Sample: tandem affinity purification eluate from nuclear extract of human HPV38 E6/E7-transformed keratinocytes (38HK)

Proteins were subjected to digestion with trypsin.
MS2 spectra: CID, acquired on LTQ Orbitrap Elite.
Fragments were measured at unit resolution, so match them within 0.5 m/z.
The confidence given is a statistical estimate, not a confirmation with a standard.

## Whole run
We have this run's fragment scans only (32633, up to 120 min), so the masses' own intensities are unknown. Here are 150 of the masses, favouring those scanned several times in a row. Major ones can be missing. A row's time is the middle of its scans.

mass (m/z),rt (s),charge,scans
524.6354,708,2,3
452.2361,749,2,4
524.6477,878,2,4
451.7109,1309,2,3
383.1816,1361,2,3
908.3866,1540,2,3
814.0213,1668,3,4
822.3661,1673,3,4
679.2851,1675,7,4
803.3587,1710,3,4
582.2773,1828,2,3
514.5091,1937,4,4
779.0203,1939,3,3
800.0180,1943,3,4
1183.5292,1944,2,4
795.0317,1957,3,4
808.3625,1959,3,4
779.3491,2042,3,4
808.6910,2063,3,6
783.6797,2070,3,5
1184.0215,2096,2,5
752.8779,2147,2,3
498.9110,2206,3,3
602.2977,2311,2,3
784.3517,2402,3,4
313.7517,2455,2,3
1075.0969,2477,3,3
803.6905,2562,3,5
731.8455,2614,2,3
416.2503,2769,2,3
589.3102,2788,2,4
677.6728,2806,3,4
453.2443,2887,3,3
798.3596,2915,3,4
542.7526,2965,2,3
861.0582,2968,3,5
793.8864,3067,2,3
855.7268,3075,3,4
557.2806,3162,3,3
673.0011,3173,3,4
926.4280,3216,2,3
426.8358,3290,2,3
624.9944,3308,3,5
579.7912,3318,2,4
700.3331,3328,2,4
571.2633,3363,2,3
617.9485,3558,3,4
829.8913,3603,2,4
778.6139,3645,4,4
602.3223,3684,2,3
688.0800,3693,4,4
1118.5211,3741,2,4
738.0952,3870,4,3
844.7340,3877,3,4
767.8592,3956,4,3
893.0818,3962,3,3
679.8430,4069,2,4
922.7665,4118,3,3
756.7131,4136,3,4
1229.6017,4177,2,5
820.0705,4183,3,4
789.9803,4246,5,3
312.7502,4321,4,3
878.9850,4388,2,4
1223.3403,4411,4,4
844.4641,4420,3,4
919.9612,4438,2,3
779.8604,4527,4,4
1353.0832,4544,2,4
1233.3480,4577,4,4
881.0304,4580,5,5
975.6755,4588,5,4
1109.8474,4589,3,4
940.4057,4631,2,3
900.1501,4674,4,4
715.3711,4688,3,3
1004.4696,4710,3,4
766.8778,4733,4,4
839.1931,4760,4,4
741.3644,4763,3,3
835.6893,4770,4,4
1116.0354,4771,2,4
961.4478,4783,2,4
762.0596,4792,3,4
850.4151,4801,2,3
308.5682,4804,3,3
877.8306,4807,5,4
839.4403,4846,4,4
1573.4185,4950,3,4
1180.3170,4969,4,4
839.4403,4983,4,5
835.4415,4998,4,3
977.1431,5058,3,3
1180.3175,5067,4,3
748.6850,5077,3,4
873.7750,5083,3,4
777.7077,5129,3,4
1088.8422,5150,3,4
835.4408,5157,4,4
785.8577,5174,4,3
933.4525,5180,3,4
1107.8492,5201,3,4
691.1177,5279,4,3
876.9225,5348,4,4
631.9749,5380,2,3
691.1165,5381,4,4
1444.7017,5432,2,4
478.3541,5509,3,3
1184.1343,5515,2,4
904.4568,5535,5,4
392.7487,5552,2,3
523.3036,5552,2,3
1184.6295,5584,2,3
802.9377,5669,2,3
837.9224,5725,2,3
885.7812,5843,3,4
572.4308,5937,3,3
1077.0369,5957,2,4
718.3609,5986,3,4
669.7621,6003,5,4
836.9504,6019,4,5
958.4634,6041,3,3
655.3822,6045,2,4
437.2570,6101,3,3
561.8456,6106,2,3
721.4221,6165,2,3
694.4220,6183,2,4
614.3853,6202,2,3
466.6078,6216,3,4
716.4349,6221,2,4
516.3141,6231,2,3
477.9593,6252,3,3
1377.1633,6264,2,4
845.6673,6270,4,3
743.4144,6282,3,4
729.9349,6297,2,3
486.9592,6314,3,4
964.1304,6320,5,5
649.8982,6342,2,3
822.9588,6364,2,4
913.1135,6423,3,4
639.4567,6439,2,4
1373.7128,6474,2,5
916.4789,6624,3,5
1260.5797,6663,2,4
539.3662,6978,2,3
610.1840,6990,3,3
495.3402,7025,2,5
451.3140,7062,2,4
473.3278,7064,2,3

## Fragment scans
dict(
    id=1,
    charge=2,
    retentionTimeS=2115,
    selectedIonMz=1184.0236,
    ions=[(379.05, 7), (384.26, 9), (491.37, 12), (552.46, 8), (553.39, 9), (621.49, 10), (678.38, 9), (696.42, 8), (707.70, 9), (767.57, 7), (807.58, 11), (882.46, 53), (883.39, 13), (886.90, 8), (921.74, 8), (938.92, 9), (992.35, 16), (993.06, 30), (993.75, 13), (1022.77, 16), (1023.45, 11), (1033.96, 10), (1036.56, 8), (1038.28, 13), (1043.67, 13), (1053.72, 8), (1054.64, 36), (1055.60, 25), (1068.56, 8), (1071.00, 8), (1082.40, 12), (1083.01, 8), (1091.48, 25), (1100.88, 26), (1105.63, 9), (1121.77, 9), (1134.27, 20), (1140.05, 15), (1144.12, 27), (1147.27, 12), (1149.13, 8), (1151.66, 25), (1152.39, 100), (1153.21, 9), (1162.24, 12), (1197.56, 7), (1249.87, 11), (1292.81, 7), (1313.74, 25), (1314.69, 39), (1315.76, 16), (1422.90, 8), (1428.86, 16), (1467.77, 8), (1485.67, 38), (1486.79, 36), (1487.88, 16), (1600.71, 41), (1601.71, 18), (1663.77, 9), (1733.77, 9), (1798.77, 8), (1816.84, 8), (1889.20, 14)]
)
Assignments: 491.37 y5, 807.58 y8, 1022.77 y10, 1313.74 y13, 1428.86 y14, 1485.67 y15, 1600.71 y16, 384.26 b4, 552.46 b6, 696.42 b8, 767.57 b9, 882.46 b10, 1054.64 b12, 1151.66 y11-18, 1467.77 y15-18, 1798.77 y19-17, 621.49 b7-18, 678.38 b8-18, 921.74 b11-18, 1036.56 b12-18, 883.39 b10 13C, 1055.60 b12 13C, 1486.79 y15 13C, 1601.71 y16 13C
Best match: APNTPASGAN(deam)GDGSM(ox)SQTQSGSTVK
How sure: highly likely, 90%
Source protein: Protease 1 (P15636, Achromobacter lyticus), a common contaminant

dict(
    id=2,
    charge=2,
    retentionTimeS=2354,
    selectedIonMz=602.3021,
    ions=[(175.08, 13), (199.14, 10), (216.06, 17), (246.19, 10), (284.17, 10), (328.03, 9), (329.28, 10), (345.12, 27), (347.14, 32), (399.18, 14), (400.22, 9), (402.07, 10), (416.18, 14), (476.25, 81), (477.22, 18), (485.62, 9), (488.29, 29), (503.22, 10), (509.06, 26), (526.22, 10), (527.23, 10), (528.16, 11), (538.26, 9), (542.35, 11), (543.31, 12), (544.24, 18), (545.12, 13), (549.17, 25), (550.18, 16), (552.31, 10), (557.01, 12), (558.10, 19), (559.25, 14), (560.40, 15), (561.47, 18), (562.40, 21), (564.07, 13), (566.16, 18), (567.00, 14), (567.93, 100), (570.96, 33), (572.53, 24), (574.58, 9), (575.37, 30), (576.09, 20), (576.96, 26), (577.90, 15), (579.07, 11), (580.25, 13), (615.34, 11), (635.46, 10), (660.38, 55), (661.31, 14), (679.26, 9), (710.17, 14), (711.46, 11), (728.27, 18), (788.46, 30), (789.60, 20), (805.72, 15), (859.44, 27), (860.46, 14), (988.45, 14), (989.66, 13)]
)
Assignments: 175.08 y1, 246.19 y2, 347.14 y3, 476.25 y4, 660.38 y6, 788.46 y7, 859.44 y8, 988.45 y9, 216.06 b2, 345.12 b3, 416.18 b4, 544.24 b5, 615.34 b6, 728.27 b7, 199.14 b2-17, 328.03 b3-17, 399.18 b4-17, 526.22 b5-18, 527.23 b5-17, 477.22 y4 13C, 661.31 y6 13C, 860.46 y8 13C
Best match: TNEAQAIETAR
How sure: almost certain, 99%
Source protein: Ubiquitin-conjugating enzyme E2 N (UBE2N, P61088) (or a close relative)

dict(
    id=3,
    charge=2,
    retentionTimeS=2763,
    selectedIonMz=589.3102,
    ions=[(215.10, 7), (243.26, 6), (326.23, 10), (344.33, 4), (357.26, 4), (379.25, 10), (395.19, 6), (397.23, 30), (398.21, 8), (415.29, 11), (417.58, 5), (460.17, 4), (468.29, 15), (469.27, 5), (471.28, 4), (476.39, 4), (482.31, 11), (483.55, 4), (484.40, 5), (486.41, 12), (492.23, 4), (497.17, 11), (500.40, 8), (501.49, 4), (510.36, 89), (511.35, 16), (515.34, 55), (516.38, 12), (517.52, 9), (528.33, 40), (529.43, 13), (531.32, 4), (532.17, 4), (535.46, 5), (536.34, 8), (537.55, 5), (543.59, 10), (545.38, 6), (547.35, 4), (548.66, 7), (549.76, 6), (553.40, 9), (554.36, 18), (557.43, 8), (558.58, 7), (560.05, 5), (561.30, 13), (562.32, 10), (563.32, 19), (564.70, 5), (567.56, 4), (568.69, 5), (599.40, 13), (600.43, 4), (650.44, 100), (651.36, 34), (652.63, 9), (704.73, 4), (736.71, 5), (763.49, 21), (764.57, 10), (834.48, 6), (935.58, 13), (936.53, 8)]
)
Assignments: 395.19 y3, 482.31 y4, 650.44 y6, 763.49 y7, 834.48 y8, 935.58 y9, 468.29 y9^2+, 243.26 b2, 344.33 b3, 415.29 b4, 528.33 b5, 599.40 b6, 561.30 y5-18, 326.23 b3-18, 397.23 b4-18, 510.36 b5-18, 500.40 a5, 398.21 b4-18 13C, 511.35 b5-18 13C, 529.43 b5 13C, 600.43 b6 13C, 651.36 y6 13C, 764.57 y7 13C, 936.53 y9 13C
Best match: EITALAPSTM(ox)K
How sure: almost certain, 99%
Source protein: Actin, cytoplasmic 2 (ACTG1, P63261) (or a close relative)

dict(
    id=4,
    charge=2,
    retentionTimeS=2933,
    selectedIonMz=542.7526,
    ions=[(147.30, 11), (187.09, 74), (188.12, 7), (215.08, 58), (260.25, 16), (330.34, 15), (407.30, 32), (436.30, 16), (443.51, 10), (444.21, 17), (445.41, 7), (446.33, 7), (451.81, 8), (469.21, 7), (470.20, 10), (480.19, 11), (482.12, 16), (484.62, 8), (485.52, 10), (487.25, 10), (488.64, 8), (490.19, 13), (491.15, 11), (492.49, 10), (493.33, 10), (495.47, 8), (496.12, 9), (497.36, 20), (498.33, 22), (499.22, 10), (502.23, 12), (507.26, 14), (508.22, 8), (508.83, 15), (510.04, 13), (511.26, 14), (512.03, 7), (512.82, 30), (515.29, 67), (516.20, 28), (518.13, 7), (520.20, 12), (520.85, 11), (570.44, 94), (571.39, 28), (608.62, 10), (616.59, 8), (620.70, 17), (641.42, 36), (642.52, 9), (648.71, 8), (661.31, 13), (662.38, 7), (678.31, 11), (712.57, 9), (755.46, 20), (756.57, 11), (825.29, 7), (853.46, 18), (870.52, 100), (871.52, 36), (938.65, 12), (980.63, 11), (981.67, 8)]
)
Assignments: 147.30 y1, 260.25 y2, 407.30 y3, 570.44 y4, 641.42 y5, 755.46 y6, 870.52 y7, 485.52 y8^2+, 215.08 b2, 330.34 b3, 444.21 b4, 515.29 b5, 678.31 b6, 825.29 b7, 853.46 y7-17, 497.36 b5-18, 498.33 b5-17, 661.31 b6-17, 187.09 a2, 487.25 a5, 445.41 b4 13C, 516.20 b5 13C, 571.39 y4 13C, 642.52 y5 13C, 662.38 b6-17 13C, 756.57 y6 13C, 871.52 y7 13C
Best match: DVDNAYM(ox)IK
How sure: almost certain, 99%
Source protein: Keratin, type II cytoskeletal 2 epidermal (KRT2, P35908) (or a close relative)

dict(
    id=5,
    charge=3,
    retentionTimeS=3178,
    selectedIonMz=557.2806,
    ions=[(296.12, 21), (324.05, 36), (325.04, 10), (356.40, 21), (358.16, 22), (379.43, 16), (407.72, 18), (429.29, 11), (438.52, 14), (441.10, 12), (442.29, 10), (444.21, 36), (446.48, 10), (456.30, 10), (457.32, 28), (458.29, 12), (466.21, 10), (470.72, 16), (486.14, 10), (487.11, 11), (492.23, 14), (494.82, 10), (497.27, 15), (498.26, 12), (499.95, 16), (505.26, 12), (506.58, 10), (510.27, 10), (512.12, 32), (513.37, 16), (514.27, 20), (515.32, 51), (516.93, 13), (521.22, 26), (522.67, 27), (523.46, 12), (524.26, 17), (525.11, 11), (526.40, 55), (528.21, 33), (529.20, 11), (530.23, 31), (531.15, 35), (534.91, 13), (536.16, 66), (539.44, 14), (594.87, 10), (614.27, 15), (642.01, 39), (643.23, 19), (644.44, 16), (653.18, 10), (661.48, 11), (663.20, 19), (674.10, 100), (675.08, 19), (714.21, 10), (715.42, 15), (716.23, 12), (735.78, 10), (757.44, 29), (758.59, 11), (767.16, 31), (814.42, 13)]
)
Assignments: 528.21 y5, 643.23 y6, 674.10 y12^2+, 767.16 y13^2+, 324.05 b2, 358.16 b5^2+, 407.72 b6^2+, 514.27 b8^2+, 510.27 y5-18, 457.32 b7^2+ or y4, 529.20 y5 13C
Best match: HWPFM(ox)VVNDAGRPK
How sure: almost certain, 99%
Source protein: Heat shock cognate 71 kDa protein (HSPA8, P11142)

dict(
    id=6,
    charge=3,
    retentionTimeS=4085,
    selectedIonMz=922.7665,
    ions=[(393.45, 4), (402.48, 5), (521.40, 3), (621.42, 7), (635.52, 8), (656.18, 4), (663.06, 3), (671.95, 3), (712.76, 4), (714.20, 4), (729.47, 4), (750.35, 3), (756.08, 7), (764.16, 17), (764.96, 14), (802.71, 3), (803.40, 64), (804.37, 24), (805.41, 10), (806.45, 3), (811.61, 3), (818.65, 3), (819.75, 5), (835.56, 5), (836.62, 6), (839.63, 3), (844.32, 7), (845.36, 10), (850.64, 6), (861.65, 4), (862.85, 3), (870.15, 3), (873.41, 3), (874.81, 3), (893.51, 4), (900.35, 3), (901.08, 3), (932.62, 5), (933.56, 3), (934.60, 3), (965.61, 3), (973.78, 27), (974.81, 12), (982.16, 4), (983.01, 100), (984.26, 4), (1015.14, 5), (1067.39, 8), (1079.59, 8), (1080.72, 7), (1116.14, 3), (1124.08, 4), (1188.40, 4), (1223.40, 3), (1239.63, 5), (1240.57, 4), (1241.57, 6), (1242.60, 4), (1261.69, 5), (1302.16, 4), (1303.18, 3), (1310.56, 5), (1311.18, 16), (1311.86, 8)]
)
Assignments: 521.40 y4, 635.52 y5, 803.40 y7, 932.62 y8, 1079.59 y9, 1239.63 y10, 1241.57 b11, 671.95 b12^2+, 973.78 b17-18^2+, 804.37 y7 13C, 933.56 y8 13C, 1240.57 y10 13C, 1242.60 b11 13C
Best match: AYHEQLSVAEITNAC(cam)FEPANQM(ox)VK
How sure: highly likely, 90%
Source protein: Tubulin alpha-1B chain (TUBA1B, P68363) (or a close relative)

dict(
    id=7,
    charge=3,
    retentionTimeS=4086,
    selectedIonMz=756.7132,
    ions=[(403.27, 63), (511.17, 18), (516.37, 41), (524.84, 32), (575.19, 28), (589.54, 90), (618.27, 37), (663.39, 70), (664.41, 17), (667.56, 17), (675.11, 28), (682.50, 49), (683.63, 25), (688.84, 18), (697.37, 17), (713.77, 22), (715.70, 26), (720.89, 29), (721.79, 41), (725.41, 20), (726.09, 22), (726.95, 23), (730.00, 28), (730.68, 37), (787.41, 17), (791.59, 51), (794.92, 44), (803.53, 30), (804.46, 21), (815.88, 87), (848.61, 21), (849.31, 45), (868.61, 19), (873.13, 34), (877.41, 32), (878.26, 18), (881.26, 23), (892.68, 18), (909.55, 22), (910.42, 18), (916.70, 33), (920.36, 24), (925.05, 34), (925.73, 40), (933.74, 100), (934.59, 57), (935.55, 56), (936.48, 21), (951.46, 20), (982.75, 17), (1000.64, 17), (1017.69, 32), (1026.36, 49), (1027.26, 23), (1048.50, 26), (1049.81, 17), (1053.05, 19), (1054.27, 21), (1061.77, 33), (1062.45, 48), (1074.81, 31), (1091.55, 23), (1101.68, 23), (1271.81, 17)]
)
Assignments: 403.27 y4, 516.37 y5, 663.39 y6, 791.59 y7, 1091.55 y10, 667.56 y12^2+, 1049.81 y19^2+, 1048.50 b9, 524.84 b9^2+, 589.54 b10^2+, 618.27 b11^2+, 675.11 b12^2+, 803.53 b14^2+, 877.41 b15^2+, 933.74 b16^2+, 1026.36 b18^2+, 1061.77 b19^2+, 664.41 y6 13C
Best match: (cam)-LGEHNIDVLEGNEQFINAAK
How sure: less likely, 25%
Next best: LGEH(cam)NIDVLEGNEQFINAAK (less likely, 15%); LGEHNID(cam)VLEGNEQFINAAK (less likely, 15%)
Source protein: Trypsin (P00761, Sus scrofa), a common contaminant, if the peptide is right

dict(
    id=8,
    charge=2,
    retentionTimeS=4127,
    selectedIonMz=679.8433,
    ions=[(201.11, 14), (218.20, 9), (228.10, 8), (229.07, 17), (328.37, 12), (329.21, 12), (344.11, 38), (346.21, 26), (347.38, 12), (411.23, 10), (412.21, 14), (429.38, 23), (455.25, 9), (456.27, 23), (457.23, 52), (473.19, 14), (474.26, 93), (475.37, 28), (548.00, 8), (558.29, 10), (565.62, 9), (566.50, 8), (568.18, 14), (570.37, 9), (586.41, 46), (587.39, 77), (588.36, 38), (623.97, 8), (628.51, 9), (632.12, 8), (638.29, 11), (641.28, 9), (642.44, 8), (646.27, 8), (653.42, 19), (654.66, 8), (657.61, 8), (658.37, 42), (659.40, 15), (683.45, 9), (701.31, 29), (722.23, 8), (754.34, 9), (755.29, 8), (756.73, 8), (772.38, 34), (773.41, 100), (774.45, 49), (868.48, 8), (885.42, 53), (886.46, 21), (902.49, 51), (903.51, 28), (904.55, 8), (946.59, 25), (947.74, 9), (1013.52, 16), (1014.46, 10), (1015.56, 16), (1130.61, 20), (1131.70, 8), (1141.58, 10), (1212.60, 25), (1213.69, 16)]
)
Assignments: 218.20 y2, 346.21 y3, 474.26 y4, 587.39 y5, 658.37 y6, 773.41 y7, 902.49 y8, 1015.56 y9, 1130.61 y10, 229.07 b2, 344.11 b3, 457.23 b4, 586.41 b5, 701.31 b6, 772.38 b7, 885.42 b8, 1013.52 b9, 1141.58 b10, 1212.60 b11, 329.21 y3-17, 456.27 y4-18, 570.37 y5-17, 568.18 b5-18, 754.34 b7-18, 868.48 b8-17, 558.29 a5, 201.11 a2 or y2-17, 475.37 y4 13C, 588.36 y5 13C, 659.40 y6 13C, 774.45 y7 13C, 886.46 b8 13C, 903.51 y8 13C, 1014.46 b9 13C, 1131.70 y10 13C, 1213.69 b11 13C
Best match: LN(deam)DLEDALQQAK
How sure: highly likely, 95%
Source protein: Keratin, type II cytoskeletal 1 (KRT1, P04264) (or a close relative)

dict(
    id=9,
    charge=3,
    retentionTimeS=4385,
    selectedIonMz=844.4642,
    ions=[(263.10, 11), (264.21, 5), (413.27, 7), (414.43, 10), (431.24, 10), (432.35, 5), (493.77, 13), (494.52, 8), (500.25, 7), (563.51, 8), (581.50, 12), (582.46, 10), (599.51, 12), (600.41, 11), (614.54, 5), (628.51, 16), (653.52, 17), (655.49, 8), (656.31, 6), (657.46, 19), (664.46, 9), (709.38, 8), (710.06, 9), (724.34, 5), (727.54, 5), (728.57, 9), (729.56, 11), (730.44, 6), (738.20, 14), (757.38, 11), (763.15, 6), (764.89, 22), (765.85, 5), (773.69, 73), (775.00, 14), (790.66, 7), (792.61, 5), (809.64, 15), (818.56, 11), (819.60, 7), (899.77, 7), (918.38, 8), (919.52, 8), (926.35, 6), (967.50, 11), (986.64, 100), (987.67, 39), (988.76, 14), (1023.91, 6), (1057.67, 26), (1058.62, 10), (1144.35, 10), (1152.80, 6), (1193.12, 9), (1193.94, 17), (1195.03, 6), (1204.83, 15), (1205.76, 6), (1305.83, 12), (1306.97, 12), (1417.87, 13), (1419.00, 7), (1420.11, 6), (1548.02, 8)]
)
Assignments: 790.66 y7, 986.64 y9, 1057.67 y10, 1204.83 y11, 1305.83 y12, 653.52 y12^2+, 967.50 y18^2+, 1023.91 y19^2+, 599.51 b6, 727.54 b7, 664.46 b13^2+, 738.20 b14^2+, 773.69 b15^2+, 1193.12 b23^2+, 581.50 b6-18, 655.49 b13-18^2+, 919.52 b18-18^2+, 987.67 y9 13C, 1058.62 y10 13C, 1205.76 y11 13C, 1306.97 y12 13C
Best match: VETGVLKPGM(ox)VVTFAPVNVTTEVK
How sure: highly likely, 90%
Source protein: Elongation factor 1-alpha 1 (EEF1A1, P68104) (or a close relative)

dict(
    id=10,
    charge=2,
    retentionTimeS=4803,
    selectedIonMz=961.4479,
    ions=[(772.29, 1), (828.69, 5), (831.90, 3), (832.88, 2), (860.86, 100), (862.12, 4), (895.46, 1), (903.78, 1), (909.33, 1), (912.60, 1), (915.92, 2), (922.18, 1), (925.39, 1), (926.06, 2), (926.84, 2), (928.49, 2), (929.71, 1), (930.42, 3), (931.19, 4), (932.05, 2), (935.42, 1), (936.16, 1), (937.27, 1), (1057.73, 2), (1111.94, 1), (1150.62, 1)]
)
Assignments: 860.86 y15^2+, 930.42 y8-18
Best match: TTPPM(ox)LDSDGSFFLYSK
How sure: about even, 60%
Source protein: Immunoglobulin heavy constant gamma 2 (IGHG2, P01859) (or a close relative), if the peptide is right

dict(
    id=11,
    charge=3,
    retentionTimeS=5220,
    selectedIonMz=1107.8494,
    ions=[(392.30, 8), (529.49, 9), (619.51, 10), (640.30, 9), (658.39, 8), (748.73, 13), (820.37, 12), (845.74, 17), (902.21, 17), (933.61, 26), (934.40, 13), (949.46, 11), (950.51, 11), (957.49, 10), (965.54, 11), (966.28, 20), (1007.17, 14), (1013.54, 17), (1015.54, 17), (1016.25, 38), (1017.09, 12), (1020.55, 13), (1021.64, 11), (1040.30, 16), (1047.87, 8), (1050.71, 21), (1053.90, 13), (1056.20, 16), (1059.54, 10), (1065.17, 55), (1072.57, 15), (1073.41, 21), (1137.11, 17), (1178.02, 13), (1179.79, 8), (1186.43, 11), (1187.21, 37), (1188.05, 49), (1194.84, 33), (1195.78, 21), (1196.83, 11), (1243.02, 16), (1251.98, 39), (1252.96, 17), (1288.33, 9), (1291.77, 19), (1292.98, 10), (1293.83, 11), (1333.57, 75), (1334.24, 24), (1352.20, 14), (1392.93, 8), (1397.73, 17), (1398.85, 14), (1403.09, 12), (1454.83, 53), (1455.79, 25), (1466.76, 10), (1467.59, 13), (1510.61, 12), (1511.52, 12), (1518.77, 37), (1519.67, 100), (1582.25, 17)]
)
Assignments: 392.30 y4, 619.51 y6, 748.73 y7, 933.61 y9, 1020.55 y10, 1194.84 y12, 1293.83 y13, 965.54 y18^2+, 1016.25 y19^2+, 1072.57 y20^2+, 1187.21 y22^2+, 1251.98 y23^2+, 1333.57 y24^2+, 1518.77 y27^2+, 529.49 b4, 820.37 b6, 949.46 b7, 1050.71 b8, 1291.77 b10, 950.51 b15^2+, 1352.20 b23^2+, 1186.43 b20-18^2+, 1195.78 y12 13C
Best match: (cam)-DIENQYETQITQIEHEVSSSGQEVQSSAK
How sure: more likely than not, 70%
Source protein: Keratin, type I cytoskeletal 9 (KRT9, P35527) (or a close relative), if the peptide is right

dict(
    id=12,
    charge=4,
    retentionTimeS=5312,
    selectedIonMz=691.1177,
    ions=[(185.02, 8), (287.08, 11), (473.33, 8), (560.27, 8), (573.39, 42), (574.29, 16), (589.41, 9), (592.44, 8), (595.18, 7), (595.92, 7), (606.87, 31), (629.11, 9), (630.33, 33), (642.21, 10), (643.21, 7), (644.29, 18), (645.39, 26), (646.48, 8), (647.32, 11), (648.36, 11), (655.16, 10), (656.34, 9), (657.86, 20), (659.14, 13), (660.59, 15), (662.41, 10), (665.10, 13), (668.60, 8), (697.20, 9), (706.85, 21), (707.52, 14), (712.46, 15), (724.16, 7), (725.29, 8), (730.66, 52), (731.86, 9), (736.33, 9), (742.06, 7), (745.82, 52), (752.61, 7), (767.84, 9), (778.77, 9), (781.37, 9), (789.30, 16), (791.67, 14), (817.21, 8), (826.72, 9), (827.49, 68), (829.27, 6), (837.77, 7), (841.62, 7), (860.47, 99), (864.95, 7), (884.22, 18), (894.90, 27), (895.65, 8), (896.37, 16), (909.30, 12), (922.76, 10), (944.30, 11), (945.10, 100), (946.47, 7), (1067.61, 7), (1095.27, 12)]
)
Assignments: 573.39 y5, 644.29 y6, 791.67 y7, 473.33 y9^2+, 1067.61 y18^2+, 185.02 b2, 725.29 b7, 909.30 b15^2+, 657.86 b17^3+, 1095.27 b19^2+, 730.66 b19^3+, 574.29 y5 13C
Best match: LAVNMVPFPRLHFFM(ox)PGFAPLTSR
How sure: more likely than not, 80%
Next best: LAVNM(ox)VPFPRLHFFMPGFAPLTSR (less likely, 10%)
Source protein: Tubulin beta chain (TUBB, P07437) (or a close relative)

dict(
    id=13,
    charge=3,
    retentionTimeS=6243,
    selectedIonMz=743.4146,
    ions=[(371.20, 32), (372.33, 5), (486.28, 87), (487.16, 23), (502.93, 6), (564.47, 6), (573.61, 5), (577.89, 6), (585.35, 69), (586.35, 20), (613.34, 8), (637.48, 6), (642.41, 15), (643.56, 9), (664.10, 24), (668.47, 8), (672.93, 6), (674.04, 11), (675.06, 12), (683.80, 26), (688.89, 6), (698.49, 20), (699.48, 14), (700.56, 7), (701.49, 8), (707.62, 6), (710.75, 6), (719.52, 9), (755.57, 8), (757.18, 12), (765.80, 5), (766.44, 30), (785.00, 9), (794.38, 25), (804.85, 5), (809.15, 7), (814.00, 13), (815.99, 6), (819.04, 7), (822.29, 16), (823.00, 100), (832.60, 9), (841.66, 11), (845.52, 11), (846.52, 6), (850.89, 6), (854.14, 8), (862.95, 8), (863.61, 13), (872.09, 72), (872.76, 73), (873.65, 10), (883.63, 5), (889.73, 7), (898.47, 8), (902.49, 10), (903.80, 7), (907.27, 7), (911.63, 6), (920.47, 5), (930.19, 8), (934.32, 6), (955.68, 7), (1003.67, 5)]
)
Assignments: 371.20 y3, 486.28 y4, 585.35 y5, 698.49 y6, 845.52 y7, 902.49 y8, 1003.67 y9, 637.48 y12^2+, 672.93 y13^2+, 794.38 y15^2+, 907.27 y17^2+, 642.41 b7, 755.57 b8, 955.68 b10, 577.89 b12^2+, 613.34 b13^2+, 872.09 b18^2+, 785.00 y15-18^2+, 841.66 y16-18^2+, 862.95 b18-18^2+, 664.10 b14^2+ or y13-18^2+, 372.33 y3 13C, 487.16 y4 13C, 586.35 y5 13C, 846.52 y7 13C
Best match: ATTAALLLEAQAATGFLVDPVR
How sure: almost certain, 99%
Source protein: Plectin (PLEC, Q15149)

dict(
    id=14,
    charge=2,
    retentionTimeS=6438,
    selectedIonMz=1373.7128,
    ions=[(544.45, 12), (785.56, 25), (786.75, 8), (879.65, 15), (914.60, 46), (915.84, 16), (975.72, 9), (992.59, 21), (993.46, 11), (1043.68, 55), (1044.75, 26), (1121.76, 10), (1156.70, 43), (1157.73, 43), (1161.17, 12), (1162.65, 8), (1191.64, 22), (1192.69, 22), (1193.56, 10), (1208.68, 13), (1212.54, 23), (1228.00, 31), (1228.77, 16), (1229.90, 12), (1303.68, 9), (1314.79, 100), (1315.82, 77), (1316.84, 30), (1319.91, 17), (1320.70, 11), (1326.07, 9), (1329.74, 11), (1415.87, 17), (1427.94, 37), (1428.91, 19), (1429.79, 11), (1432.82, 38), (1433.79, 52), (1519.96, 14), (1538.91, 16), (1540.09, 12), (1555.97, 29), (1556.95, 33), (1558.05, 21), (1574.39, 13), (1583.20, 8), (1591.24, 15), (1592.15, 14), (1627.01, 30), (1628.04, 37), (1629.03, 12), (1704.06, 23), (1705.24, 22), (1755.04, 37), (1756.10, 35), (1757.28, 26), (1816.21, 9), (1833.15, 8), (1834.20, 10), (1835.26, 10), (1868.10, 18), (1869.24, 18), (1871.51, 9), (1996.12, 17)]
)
Assignments: 544.45 y4, 785.56 y6, 914.60 y7, 1043.68 y8, 1156.70 y9, 1314.79 y11, 1427.94 y12, 1555.97 y13, 1627.01 y14, 1755.04 y15, 1868.10 y16, 1996.12 y17, 1162.65 y20^2+, 1212.54 y21^2+, 992.59 b8, 1191.64 b10, 1432.82 b12, 1519.96 b13, 1704.06 b15, 1833.15 b16, 1538.91 y13-17, 1415.87 b12-17, 786.75 y6 13C, 993.46 b8 13C, 1044.75 y8 13C, 1315.82 y11 13C, 1428.91 y12 13C, 1540.09 y13-17 13C, 1556.95 y13 13C, 1628.04 y14 13C, 1705.24 b15 13C, 1756.10 y15 13C, 1834.20 b16 13C, 1869.24 y16 13C
Best match: YC(cam)VQLSQIQAQISALEEQLQQIR
How sure: almost certain, 99%
Source protein: Keratin, type I cytoskeletal 10 (KRT10, P13645) (or a close relative)

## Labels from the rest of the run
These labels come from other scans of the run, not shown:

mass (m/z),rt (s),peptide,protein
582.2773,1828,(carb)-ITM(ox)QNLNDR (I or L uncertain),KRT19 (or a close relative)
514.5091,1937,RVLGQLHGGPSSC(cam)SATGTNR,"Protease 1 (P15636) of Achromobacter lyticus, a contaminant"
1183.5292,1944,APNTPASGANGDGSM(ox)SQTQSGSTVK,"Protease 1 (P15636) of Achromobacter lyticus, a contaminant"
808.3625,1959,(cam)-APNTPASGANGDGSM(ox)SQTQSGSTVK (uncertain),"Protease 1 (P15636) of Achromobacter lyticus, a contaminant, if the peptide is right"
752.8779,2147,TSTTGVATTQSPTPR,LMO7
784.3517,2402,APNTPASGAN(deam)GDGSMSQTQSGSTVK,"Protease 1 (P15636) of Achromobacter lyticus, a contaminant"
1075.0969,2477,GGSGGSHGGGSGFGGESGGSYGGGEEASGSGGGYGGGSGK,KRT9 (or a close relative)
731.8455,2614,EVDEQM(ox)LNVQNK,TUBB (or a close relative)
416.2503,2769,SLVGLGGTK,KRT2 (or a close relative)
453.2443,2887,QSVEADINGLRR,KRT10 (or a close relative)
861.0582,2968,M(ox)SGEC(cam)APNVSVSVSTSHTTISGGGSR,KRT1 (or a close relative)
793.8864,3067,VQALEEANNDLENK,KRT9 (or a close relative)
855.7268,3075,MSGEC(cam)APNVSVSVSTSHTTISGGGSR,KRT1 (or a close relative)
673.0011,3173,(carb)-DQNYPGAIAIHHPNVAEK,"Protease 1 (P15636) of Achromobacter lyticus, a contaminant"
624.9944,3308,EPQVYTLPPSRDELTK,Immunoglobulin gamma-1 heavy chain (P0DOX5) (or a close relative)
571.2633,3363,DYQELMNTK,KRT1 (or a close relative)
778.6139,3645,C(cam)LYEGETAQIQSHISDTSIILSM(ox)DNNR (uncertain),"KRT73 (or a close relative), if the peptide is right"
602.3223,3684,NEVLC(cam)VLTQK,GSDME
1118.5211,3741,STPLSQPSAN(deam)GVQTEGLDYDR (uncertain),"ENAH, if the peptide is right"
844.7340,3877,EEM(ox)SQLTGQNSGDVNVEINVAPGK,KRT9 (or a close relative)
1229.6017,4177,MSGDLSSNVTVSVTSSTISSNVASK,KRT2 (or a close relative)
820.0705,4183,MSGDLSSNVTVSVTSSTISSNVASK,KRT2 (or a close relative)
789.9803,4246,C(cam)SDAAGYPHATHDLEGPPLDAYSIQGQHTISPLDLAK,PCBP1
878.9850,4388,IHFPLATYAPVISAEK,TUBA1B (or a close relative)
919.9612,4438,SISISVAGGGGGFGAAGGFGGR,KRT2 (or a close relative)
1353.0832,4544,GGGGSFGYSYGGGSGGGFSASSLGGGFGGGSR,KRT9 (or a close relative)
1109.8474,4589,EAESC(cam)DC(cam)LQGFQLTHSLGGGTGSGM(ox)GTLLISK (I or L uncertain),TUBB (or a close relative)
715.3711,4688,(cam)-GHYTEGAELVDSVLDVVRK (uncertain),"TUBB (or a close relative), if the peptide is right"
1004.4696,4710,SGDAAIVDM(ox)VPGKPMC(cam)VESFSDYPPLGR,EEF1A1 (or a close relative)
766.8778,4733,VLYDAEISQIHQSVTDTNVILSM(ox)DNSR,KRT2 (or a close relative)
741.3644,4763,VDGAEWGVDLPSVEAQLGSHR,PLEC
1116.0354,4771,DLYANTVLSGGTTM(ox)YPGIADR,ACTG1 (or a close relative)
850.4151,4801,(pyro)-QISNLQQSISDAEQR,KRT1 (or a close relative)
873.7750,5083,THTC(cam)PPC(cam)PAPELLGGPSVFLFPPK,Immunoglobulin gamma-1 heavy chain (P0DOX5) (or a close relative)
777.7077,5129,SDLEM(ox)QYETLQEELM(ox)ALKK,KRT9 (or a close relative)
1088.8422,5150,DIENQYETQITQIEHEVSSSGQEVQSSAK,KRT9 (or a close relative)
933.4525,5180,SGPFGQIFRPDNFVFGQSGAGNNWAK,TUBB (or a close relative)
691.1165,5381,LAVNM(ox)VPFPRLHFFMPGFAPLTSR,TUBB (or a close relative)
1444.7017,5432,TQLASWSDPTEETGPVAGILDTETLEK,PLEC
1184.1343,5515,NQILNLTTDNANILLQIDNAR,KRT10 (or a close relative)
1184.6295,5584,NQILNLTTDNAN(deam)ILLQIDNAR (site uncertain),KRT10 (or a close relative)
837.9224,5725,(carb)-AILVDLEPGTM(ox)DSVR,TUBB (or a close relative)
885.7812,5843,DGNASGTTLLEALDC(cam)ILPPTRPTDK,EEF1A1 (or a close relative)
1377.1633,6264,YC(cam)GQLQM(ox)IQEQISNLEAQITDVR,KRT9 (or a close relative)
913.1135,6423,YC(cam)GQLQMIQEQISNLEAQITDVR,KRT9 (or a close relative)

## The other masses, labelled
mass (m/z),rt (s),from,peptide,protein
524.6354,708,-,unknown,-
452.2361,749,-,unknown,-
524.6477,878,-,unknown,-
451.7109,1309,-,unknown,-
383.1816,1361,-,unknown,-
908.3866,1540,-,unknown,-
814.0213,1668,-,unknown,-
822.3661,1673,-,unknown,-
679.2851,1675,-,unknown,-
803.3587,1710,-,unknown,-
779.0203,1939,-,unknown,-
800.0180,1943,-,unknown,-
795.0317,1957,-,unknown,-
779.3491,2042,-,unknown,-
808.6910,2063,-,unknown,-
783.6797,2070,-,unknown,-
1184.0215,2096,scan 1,APNTPASGAN(deam)GDGSM(ox)SQTQSGSTVK,"Protease 1 (P15636) of Achromobacter lyticus, a contaminant"
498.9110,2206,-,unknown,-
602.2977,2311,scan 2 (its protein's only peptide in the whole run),TNEAQAIETAR,UBE2N (or a close relative) (rests on one peptide)
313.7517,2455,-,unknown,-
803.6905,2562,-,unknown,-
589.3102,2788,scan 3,EITALAPSTM(ox)K,ACTG1 (or a close relative)
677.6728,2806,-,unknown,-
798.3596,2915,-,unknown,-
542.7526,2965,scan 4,DVDNAYM(ox)IK,KRT2 (or a close relative)
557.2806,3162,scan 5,HWPFM(ox)VVNDAGRPK,HSPA8
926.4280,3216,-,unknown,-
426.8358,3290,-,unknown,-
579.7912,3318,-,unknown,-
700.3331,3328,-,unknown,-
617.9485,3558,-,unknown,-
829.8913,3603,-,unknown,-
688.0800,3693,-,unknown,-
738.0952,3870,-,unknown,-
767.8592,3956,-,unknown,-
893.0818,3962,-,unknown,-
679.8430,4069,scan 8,LN(deam)DLEDALQQAK,KRT1 (or a close relative)
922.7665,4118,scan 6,AYHEQLSVAEITNAC(cam)FEPANQM(ox)VK,TUBA1B (or a close relative)
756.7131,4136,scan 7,(cam)-LGEHNIDVLEGNEQFINAAK (only a guess),"Trypsin (P00761) of Sus scrofa, a contaminant, if the peptide is right"
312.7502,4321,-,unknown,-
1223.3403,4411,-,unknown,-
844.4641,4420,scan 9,VETGVLKPGM(ox)VVTFAPVNVTTEVK,EEF1A1 (or a close relative)
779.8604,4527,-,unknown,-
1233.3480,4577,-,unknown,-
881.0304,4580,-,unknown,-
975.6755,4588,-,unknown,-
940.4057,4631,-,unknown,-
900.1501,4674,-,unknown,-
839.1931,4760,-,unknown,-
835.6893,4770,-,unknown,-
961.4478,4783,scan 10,TTPPM(ox)LDSDGSFFLYSK (uncertain),"IGHG2 (or a close relative), if the peptide is right"
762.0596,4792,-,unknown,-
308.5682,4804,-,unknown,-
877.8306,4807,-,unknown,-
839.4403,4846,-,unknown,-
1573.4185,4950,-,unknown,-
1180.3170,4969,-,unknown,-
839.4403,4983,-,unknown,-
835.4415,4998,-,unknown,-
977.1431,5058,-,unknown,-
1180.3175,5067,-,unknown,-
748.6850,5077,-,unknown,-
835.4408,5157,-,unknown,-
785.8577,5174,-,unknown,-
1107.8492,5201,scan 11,(cam)-DIENQYETQITQIEHEVSSSGQEVQSSAK (uncertain),"KRT9 (or a close relative), if the peptide is right"
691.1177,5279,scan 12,LAVNMVPFPRLHFFM(ox)PGFAPLTSR (site uncertain),TUBB (or a close relative)
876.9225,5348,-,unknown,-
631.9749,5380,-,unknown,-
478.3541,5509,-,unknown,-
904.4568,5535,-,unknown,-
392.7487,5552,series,"probably a PEG-type polymer or detergent, in a series 44.026 Da apart in neutral mass",-
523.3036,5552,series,"probably a PEG-type polymer or detergent, in a series 44.026 Da apart in neutral mass",-
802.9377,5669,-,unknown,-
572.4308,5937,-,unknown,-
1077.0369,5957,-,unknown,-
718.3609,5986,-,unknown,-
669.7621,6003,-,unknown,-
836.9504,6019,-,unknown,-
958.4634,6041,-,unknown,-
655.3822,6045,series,"probably a PEG-type polymer or detergent, in a series 44.026 Da apart in neutral mass",-
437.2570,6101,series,"probably a PEG-type polymer or detergent, in a series 44.026 Da apart in neutral mass",-
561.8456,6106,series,"probably a PEG-type polymer or detergent, in a series 44.026 Da apart in neutral mass",-
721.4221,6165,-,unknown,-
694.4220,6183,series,"probably a PEG-type polymer or detergent, in a series 44.026 Da apart in neutral mass",-
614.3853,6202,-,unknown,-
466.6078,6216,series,"probably a PEG-type polymer or detergent, in a series 44.026 Da apart in neutral mass",-
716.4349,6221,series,"probably a PEG-type polymer or detergent, in a series 44.026 Da apart in neutral mass",-
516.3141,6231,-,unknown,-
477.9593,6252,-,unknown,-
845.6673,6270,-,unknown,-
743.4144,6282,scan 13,ATTAALLLEAQAATGFLVDPVR,PLEC
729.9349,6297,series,"probably a PEG-type polymer or detergent, in a series 44.026 Da apart in neutral mass",-
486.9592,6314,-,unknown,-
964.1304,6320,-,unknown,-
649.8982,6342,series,"probably a PEG-type polymer or detergent, in a series 44.026 Da apart in neutral mass",-
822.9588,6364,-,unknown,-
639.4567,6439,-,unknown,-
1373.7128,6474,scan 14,YC(cam)VQLSQIQAQISALEEQLQQIR,KRT10 (or a close relative)
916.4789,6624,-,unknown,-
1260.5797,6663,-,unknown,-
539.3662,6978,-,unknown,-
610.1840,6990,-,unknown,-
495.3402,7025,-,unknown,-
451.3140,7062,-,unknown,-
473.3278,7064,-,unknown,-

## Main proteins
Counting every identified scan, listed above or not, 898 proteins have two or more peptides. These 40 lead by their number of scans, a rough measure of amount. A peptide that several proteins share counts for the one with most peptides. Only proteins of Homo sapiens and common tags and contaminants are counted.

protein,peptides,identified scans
"Plectin (PLEC, Q15149)",300,599
"Keratin, type II cytoskeletal 1 (KRT1, P04264)",79,398
"Keratin, type I cytoskeletal 10 (KRT10, P13645)",57,284
"Keratin, type I cytoskeletal 9 (KRT9, P35527)",64,282
"Keratin, type II cytoskeletal 2 epidermal (KRT2, P35908)",68,223
"Cytoplasmic dynein 1 heavy chain 1 (DYNC1H1, Q14204)",169,216
"Tubulin beta chain (TUBB, P07437)",40,195
"Myosin-9 (MYH9, P35579)",104,183
"Protease 1 (P15636, Achromobacter lyticus), a common contaminant",29,146
"Desmoplakin (DSP, P15924)",104,145
"Tubulin alpha-1B chain (TUBA1B, P68363) (or a close relative)",40,129
"Unconventional myosin-XVIIIa (MYO18A, Q92614)",89,124
"Keratin, type I cytoskeletal 19 (KRT19, P08727)",43,123
"Keratin, type II cytoskeletal 6A (KRT6A, P02538)",44,117
"Epiplakin (EPPK1, P58107)",84,114
"Kinesin-1 heavy chain (KIF5B, P33176)",56,112
"DNA-dependent protein kinase catalytic subunit (PRKDC, P78527)",92,101
"Stalled ribosome sensor GCN1 (GCN1, Q92616)",81,99
"Dedicator of cytokinesis protein 7 (DOCK7, Q96N67)",70,96
"Keratin, type I cytoskeletal 14 (KRT14, P02533)",33,96
"Keratin, type II cytoskeletal 5 (KRT5, P13647)",31,91
"ATP-dependent 6-phosphofructokinase, platelet type (PFKP, Q01813)",34,88
"E3 ubiquitin-protein ligase UBR5 (UBR5, O95071)",67,81
"Ras GTPase-activating-like protein IQGAP1 (IQGAP1, P46940)",64,80
"Elongation factor 1-alpha 1 (EEF1A1, P68104) (or a close relative)",27,79
"Actin, cytoplasmic 2 (ACTG1, P63261)",24,71
"Heat shock cognate 71 kDa protein (HSPA8, P11142)",28,70
"T-complex protein 1 subunit alpha (TCP1, P17987)",32,66
"T-complex protein 1 subunit delta (CCT4, P50991)",28,65
"RNA cytosine C(5)-methyltransferase NSUN2 (NSUN2, Q08J23)",41,64
"Coatomer subunit alpha (COPA, P53621)",49,63
"Myosin-10 (MYH10, P35580)",48,59
"Golgin subfamily A member 3 (GOLGA3, Q08378)",45,59
"GTPase-activating protein and VPS9 domain-containing protein 1 (GAPVD1, Q14C86)",45,59
"LIM domain and actin-binding protein 1 (LIMA1, Q9UHB6)",36,59
"Kinesin light chain 2 (KLC2, Q9H0B6)",36,58
"ATP-binding cassette sub-family E member 1 (ABCE1, P61221)",34,58
"Keratin, type I cytoskeletal 17 (KRT17, Q04695)",22,57
"Transcription elongation factor SPT6 (SUPT6H, Q7KZ85)",47,56
"T-complex protein 1 subunit gamma (CCT3, P49368)",32,56